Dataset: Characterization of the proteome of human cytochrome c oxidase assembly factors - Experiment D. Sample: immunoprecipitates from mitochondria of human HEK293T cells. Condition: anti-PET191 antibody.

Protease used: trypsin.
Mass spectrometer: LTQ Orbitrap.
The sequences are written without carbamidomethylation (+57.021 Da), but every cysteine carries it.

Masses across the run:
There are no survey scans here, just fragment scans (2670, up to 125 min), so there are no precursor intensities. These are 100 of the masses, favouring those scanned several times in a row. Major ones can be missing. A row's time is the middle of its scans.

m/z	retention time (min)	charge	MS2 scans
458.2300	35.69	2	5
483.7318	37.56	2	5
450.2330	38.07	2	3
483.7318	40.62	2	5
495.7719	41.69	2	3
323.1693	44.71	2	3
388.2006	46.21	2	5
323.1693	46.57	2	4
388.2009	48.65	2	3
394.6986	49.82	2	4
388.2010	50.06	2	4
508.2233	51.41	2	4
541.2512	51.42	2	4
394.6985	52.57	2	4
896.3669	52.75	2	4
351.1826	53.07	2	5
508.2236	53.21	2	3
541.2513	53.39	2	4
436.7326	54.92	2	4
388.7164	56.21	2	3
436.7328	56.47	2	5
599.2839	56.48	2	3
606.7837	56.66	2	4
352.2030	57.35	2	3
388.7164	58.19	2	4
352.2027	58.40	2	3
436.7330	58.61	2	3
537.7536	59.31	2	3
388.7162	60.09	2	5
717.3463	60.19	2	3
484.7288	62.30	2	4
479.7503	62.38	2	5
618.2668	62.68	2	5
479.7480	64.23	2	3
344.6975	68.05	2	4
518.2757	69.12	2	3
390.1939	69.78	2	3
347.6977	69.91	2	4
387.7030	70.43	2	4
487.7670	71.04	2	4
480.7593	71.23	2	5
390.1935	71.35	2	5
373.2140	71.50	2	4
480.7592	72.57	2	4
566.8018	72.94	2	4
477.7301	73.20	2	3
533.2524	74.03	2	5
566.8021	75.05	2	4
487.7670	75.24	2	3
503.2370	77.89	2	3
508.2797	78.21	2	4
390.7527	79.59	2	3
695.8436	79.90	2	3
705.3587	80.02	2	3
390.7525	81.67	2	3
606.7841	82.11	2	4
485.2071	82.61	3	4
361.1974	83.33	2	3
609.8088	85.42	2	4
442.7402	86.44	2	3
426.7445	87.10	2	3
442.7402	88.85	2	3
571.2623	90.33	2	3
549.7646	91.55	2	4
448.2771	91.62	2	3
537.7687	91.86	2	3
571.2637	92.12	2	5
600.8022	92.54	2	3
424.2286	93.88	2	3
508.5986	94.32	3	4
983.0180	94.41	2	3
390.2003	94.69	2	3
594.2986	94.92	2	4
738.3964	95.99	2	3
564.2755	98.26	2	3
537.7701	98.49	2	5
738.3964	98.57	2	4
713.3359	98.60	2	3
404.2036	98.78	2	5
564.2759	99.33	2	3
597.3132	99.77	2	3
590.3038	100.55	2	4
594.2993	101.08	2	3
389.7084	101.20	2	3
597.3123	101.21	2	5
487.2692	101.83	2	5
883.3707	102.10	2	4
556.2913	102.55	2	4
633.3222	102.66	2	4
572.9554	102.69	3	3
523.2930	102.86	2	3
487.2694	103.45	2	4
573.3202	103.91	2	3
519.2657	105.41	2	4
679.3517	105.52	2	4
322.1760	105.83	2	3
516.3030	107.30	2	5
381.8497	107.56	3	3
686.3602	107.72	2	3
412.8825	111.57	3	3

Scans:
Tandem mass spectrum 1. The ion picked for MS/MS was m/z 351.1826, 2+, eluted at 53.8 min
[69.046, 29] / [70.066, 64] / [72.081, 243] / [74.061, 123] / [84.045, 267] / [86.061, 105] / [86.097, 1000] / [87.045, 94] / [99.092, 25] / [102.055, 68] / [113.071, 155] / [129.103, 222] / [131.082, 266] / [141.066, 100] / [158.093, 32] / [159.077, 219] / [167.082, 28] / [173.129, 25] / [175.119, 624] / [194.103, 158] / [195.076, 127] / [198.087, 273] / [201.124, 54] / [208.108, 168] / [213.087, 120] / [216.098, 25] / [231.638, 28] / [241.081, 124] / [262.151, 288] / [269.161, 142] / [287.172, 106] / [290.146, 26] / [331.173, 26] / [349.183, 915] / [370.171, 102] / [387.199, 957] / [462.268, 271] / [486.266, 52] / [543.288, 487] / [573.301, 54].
ID: ASGVPDR, confident
Annotated peaks:
Imm-P 70.066
Imm-V 72.081
a2 131.082
b2-H2O 141.066
y1-NH3 158.093
b2 159.077
y1 175.119
b3-H2O 198.087
int(PD) 213.087
b3 216.098
y2 290.146
y3-NH3 370.171
y3 387.199
y4 486.266
y5 543.288

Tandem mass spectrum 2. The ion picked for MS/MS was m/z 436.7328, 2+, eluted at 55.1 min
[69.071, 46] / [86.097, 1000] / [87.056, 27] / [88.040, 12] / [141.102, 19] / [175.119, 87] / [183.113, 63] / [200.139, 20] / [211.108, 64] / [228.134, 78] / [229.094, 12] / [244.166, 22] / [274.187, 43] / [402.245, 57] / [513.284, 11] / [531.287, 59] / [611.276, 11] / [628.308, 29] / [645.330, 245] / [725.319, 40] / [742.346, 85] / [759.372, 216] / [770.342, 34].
ID: INNEQVR, confident
Annotated peaks:
Imm-L/I 86.097
Imm-N 87.056
y1 175.119
a2 200.139
b2-NH3 211.108
b2 228.134
int(NN) 229.094
y2 274.187
y3 402.245
y4 531.287
y5-NH3 628.308
y5 645.330
y6-NH3 742.346
y6 759.372

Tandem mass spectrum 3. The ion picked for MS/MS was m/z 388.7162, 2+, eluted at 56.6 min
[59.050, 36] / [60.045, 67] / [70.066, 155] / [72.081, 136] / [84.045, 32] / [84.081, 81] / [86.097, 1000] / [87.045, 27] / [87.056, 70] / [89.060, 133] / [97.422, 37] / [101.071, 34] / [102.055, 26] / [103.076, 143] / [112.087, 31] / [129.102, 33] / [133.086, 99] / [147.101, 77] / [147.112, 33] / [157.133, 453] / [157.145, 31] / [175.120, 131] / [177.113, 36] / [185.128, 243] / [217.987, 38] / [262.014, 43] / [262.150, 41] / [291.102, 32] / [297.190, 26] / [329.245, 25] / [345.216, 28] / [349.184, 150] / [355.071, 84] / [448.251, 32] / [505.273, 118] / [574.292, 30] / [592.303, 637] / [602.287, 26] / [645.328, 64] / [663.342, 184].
ID: LASGVSSR, confident
Annotated peaks:
Imm-S 60.045
Imm-V 72.081
Imm-L/I 86.097
Imm-R-NH3 112.087
a2 157.133
y1 175.120
b2 185.128
y2 262.150
y3 349.184
y4 448.251
y5 505.273
y6-H2O 574.292
y6 592.303
y7-H2O 645.328
y7 663.342

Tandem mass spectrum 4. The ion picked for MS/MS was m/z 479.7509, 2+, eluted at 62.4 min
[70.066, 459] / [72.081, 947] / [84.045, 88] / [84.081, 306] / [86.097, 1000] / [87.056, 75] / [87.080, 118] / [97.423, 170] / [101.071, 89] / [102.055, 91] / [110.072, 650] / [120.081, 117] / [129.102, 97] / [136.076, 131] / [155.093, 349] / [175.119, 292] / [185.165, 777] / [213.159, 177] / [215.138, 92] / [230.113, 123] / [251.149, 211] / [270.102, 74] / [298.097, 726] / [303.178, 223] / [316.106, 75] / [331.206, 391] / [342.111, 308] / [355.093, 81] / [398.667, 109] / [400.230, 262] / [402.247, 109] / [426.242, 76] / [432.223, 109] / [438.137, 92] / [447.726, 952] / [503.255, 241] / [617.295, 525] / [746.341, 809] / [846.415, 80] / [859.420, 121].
ID: VLENAEGAR, confident
Annotated peaks:
Imm-V 72.081
Imm-E-H2O 84.045
Imm-L/I 86.097
Imm-N 87.056
Imm-E 102.055
y1 175.119
a2 185.165
b2 213.159
y3 303.178
y4 432.223
y5 503.255
y6 617.295
y7 746.341
y8 859.420

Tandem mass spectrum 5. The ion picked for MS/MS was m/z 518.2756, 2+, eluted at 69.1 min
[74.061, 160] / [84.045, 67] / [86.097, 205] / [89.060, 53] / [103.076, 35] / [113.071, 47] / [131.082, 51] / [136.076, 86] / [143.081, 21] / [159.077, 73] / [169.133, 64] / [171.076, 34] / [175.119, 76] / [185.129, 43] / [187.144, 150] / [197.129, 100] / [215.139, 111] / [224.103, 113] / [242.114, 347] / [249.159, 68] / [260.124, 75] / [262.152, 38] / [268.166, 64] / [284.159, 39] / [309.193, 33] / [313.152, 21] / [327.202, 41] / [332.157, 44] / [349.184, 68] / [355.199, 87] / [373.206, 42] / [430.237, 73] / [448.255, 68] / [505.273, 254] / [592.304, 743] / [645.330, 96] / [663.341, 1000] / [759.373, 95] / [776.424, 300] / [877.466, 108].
Relative to scan 3, the neutral mass is about 259.12 Da heavier. Shared peaks include that scan's y1, y2, y3, y4, y5, y6 and y7.
ID: ASTLASGVSSR, confident
Annotated peaks:
Imm-T 74.061
Imm-L/I 86.097
a2 131.082
b2 159.077
y1 175.119
int(LA) 185.129
int(TL-CO) 187.144
int(TL-H2O) 197.129
int(TL) 215.139
b3-H2O 242.114
b3 260.124
y2 262.152
y3-NH3 332.157
y3 349.184
b4-H2O 355.199
b4 373.206
y4-H2O 430.237
y4 448.255
y5 505.273
y6 592.304
y7-H2O 645.330
y7 663.341
y8 776.424
y9 877.466

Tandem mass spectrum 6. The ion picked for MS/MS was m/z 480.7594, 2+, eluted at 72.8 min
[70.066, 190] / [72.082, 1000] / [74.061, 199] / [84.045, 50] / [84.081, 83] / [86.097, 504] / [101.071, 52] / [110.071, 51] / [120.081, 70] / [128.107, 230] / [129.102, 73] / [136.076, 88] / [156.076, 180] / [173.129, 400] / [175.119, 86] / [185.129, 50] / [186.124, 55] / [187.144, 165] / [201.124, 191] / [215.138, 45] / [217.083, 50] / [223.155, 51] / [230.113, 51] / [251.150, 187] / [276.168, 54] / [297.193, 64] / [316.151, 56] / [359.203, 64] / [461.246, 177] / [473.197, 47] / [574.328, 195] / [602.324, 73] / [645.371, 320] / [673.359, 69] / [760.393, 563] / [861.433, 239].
ID: VTDALNATR, confident
Annotated peaks:
Imm-V 72.082
Imm-T 74.061
Imm-L/I 86.097
a2 173.129
y1 175.119
int(AL) 185.129
b2 201.124
int(TD) 217.083
y2 276.168
b3 316.151
y4 461.246
y5 574.328
y6 645.371
y7 760.393
y8 861.433

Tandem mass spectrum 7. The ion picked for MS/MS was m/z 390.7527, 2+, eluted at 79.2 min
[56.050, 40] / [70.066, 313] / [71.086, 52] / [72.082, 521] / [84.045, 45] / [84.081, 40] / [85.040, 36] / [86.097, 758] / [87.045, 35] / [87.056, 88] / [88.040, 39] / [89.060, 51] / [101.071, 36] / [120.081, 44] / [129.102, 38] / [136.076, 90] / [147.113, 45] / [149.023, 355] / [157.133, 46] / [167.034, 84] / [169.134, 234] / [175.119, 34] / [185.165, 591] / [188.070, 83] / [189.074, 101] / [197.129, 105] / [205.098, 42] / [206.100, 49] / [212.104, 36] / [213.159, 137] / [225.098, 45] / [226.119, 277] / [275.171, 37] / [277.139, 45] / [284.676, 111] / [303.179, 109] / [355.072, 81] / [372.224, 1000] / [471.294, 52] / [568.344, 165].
ID: VLPVPQK, probable
Annotated peaks:
Imm-P 70.066
Imm-V 72.082
Imm-Q-NH3 84.045
Imm-K-NH3 84.081
Imm-L/I 86.097
Imm-Q 101.071
y1-H2O 129.102
y1 147.113
int(PV-CO) 169.134
a2 185.165
int(PV) 197.129
b2 213.159
int(PQ) 226.119
y2 275.171
y5++ 284.676
y3 372.224
y4 471.294
y5 568.344

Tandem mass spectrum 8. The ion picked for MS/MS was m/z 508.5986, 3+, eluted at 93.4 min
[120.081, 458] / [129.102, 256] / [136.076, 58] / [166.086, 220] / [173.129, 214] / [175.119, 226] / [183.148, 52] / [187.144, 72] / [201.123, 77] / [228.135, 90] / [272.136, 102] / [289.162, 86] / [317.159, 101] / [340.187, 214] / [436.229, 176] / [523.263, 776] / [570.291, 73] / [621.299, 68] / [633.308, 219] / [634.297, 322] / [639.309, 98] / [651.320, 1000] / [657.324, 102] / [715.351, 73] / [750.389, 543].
ID: VTQGTTSVVQSFNR, confident
Annotated peaks:
Imm-F 120.081
a2 173.129
y1 175.119
b2 201.123
int(VQ) 228.135
y2-NH3 272.136
y2 289.162
y5-H2O++ 317.159
y3 436.229
y4 523.263
b6-H2O 570.291
y5-H2O 633.308
y5-NH3 634.297
y5 651.320
b7-H2O 657.324
y6 750.389

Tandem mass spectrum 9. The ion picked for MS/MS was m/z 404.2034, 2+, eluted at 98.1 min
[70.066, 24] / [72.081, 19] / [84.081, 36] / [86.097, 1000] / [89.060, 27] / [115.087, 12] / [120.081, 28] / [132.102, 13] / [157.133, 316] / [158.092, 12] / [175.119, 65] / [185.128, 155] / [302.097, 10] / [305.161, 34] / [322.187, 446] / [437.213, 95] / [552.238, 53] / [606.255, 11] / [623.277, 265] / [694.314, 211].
ID: LAADDFR, confident
Annotated peaks:
Imm-L/I 86.097
Imm-F 120.081
a2 157.133
y1-NH3 158.092
y1 175.119
b2 185.128
int(ADD) 302.097
y2-NH3 305.161
y2 322.187
y3 437.213
y4 552.238
y5-NH3 606.255
y5 623.277
y6 694.314

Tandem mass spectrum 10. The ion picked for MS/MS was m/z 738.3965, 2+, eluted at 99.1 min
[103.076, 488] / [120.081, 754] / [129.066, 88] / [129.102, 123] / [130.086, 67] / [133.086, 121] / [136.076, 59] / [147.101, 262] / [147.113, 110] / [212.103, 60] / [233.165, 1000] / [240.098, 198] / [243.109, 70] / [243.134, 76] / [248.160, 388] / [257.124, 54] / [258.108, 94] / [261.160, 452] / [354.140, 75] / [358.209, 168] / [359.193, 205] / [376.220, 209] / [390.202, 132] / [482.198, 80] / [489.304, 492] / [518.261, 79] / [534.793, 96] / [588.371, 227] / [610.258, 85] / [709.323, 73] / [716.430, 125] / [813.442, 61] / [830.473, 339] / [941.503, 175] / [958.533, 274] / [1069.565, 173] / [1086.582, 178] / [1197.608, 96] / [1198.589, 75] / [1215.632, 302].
ID: FLEQQNQVLQTK, confident
Annotated peaks:
Imm-F 120.081
y1-H2O 129.102
y1-NH3 130.086
y1 147.113
a2 233.165
int(EQ-H2O) 240.098
int(QN) 243.109
int(LE) 243.134
y2 248.160
int(QQ) 257.124
int(EQ) 258.108
b2 261.160
y3-H2O 358.209
y3-NH3 359.193
y3 376.220
b3 390.202
y4 489.304
b4 518.261
y9-H2O++ 534.793
y5 588.371
y6 716.430
y7-NH3 813.442
y7 830.473
y8-NH3 941.503
y8 958.533
y9-NH3 1069.565
y9 1086.582
y10 1215.632

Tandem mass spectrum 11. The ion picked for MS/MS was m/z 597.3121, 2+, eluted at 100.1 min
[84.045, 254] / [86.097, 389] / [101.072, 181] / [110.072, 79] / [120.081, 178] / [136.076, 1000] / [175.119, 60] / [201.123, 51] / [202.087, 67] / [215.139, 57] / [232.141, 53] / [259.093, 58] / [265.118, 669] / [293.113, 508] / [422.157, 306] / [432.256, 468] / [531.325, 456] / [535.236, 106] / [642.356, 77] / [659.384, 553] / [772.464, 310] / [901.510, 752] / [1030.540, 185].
ID: YEELQVTVGR, confident
Annotated peaks:
Imm-E-H2O 84.045
Imm-L/I 86.097
Imm-Q 101.072
Imm-Y 136.076
y1 175.119
int(VT) 201.123
y2 232.141
int(EE) 259.093
a2 265.118
b2 293.113
b3 422.157
y4 432.256
y5 531.325
b4 535.236
y6-NH3 642.356
y6 659.384
y7 772.464
y8 901.510

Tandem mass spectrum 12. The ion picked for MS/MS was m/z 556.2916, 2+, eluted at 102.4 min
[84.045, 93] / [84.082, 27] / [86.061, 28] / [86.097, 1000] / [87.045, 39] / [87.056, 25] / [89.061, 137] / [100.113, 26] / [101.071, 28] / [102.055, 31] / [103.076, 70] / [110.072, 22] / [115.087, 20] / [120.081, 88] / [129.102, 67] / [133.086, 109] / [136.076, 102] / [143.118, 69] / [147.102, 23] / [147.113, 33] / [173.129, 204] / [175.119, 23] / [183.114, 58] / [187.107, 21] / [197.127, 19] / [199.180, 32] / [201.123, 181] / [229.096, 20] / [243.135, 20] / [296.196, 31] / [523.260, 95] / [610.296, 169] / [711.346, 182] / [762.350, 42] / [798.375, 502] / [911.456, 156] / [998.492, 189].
ID: ISISTSGGSFR, confident
Annotated peaks:
Imm-L/I 86.097
Imm-F 120.081
a2 173.129
y1 175.119
b2-H2O 183.114
b2 201.123
b3-H2O 296.196
y5 523.260
y6 610.296
y7 711.346
y8 798.375
y9 911.456
y10 998.492

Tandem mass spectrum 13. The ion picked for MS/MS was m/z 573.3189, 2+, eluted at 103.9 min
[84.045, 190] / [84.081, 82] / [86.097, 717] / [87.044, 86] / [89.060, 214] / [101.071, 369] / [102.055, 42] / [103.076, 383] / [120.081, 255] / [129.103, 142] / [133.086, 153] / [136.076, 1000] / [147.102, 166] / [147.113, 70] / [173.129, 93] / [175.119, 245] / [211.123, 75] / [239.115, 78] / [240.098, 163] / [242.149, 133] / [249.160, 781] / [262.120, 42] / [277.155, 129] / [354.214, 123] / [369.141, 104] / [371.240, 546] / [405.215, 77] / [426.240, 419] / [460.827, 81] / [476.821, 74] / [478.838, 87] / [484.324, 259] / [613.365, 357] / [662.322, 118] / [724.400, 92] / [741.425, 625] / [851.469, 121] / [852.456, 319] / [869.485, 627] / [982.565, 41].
ID: YLQQELPVR, confident
Annotated peaks:
Imm-E-H2O 84.045
Imm-L/I 86.097
Imm-Q 101.071
Imm-E 102.055
Imm-Y 136.076
y1 175.119
int(LQ) 242.149
a2 249.160
b2 277.155
y3-NH3 354.214
y3 371.240
b3 405.215
y7-H2O++ 426.240
y4 484.324
y5 613.365
y6-NH3 724.400
y6 741.425
y7-H2O 851.469
y7-NH3 852.456
y7 869.485
y8 982.565

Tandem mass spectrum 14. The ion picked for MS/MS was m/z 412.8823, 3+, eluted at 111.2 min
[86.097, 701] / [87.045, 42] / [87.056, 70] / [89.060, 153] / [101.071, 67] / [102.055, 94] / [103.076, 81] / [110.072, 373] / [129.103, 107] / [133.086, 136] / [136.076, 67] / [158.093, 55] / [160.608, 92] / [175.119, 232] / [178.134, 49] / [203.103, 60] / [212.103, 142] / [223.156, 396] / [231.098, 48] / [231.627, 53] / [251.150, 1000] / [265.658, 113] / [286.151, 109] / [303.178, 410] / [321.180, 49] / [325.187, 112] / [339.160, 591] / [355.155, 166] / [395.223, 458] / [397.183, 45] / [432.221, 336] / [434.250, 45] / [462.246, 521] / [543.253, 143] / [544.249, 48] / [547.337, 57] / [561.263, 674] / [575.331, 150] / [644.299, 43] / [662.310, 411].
ID: HLPNLTEEQR, confident
Annotated peaks:
Imm-L/I 86.097
Imm-N 87.056
Imm-Q 101.071
Imm-E 102.055
Imm-H 110.072
y1-NH3 158.093
y1 175.119
int(TE-CO) 203.103
int(PN) 212.103
a2 223.156
int(TE) 231.098
b4++ 231.627
b2 251.150
y2-NH3 286.151
y2 303.178
int(LPN) 325.187
y3 432.221
a4 434.250
b4 462.246
y4-H2O 543.253
a5 547.337
y4 561.263
b5 575.331
y5-H2O 644.299
y5 662.310

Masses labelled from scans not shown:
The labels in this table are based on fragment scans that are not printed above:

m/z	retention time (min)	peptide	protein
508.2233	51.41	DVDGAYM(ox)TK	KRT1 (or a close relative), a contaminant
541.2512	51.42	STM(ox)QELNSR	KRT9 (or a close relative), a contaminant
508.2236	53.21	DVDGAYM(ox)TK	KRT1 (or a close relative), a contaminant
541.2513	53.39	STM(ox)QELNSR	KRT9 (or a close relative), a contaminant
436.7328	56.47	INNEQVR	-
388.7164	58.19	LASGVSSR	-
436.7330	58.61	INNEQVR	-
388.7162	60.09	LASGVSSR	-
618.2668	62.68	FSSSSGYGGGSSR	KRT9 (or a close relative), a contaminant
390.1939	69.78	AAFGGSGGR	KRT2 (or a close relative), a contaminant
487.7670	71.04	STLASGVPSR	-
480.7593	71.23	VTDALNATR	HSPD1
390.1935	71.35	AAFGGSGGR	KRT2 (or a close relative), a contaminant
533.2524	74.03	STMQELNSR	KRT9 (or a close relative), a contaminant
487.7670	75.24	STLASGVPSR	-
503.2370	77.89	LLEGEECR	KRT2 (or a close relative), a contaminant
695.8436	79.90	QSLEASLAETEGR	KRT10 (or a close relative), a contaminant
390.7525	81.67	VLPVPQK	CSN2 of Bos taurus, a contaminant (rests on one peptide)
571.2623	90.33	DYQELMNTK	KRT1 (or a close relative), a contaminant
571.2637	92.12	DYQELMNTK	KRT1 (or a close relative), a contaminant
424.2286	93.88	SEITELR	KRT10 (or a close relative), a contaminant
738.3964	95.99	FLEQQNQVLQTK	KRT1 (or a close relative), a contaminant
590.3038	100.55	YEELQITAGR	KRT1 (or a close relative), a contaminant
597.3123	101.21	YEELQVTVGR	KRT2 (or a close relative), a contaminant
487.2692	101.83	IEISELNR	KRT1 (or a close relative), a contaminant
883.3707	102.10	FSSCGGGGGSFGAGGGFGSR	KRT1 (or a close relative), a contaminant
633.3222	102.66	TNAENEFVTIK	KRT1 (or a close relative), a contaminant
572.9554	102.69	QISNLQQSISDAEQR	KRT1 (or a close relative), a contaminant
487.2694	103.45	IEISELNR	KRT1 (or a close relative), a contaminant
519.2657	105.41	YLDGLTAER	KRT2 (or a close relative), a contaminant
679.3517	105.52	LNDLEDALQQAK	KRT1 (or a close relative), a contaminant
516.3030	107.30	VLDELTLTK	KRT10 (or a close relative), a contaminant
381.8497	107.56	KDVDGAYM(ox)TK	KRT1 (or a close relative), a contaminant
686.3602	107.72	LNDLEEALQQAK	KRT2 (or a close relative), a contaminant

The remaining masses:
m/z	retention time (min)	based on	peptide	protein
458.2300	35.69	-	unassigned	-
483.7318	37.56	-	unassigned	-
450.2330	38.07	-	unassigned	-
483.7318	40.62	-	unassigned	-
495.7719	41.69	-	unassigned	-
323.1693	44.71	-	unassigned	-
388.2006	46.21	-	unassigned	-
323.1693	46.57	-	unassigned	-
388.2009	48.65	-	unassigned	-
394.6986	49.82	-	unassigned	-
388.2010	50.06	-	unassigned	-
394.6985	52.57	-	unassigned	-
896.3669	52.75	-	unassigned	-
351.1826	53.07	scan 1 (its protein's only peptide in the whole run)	ASGVPDR	IGKV2D-28 (or a close relative) (rests on one peptide)
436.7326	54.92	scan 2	INNEQVR	-
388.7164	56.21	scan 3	LASGVSSR	-
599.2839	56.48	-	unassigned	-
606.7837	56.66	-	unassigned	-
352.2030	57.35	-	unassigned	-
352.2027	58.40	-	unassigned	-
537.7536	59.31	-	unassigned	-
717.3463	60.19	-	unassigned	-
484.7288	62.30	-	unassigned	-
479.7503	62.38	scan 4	VLENAEGAR	HSPA9
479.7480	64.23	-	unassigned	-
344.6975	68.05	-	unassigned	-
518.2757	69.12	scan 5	ASTLASGVSSR	-
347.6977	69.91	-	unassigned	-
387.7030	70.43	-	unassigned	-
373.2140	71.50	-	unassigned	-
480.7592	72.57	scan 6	VTDALNATR	HSPD1
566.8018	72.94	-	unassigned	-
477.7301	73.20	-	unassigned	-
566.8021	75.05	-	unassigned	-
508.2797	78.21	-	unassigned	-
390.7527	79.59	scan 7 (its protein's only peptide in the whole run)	VLPVPQK	CSN2 of Bos taurus, a contaminant (rests on one peptide)
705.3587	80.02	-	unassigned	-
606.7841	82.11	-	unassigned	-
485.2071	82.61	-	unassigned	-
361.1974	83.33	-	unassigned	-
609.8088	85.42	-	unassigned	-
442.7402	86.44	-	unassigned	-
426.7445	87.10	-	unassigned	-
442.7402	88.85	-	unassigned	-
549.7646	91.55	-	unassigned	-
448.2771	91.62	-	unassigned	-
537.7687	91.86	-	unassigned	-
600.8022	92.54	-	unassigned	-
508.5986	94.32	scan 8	VTQGTTSVVQSFNR	-
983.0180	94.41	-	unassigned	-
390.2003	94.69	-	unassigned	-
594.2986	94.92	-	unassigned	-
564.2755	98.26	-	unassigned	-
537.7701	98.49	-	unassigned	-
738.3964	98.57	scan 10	FLEQQNQVLQTK	KRT1 (or a close relative), a contaminant
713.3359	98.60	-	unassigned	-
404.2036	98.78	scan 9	LAADDFR	KRT10 (or a close relative), a contaminant
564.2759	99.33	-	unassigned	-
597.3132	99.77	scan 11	YEELQVTVGR	KRT2 (or a close relative), a contaminant
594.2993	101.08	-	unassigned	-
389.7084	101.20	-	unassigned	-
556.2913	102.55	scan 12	ISISTSGGSFR	KRT5 (or a close relative), a contaminant
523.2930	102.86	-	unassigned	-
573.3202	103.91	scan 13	YLQQELPVR	BCKDK
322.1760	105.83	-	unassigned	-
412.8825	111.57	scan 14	HLPNLTEEQR	spa of Staphylococcus aureus, a contaminant

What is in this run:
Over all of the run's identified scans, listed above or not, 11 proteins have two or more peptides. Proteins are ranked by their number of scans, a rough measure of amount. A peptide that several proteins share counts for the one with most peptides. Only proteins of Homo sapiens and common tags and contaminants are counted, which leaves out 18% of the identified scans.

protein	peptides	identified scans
Keratin, type II cytoskeletal 1 (KRT1, P04264), a common contaminant	28	216
Keratin, type I cytoskeletal 10 (KRT10, P13645), a common contaminant	21	183
Immunoglobulin G-binding protein A (spa, P38507, Staphylococcus aureus), a common contaminant	19	122
Keratin, type II cytoskeletal 2 epidermal (KRT2, P35908), a common contaminant	15	82
Keratin, type I cytoskeletal 9 (KRT9, P35527), a common contaminant	6	41
Trypsin (P00761, Sus scrofa), a common contaminant	4	38
60 kDa heat shock protein, mitochondrial (HSPD1, P10809)	3	18
Keratin, type II cytoskeletal 5 (KRT5, P13647), a common contaminant	3	7
Stress-70 protein, mitochondrial (HSPA9, P38646)	2	5
Branched-chain alpha-ketoacid dehydrogenase kinase (BCKDK, O14874)	2	4
Keratin, type I cytoskeletal 14 (KRT14, P02533) (or a close relative), a common contaminant	2	2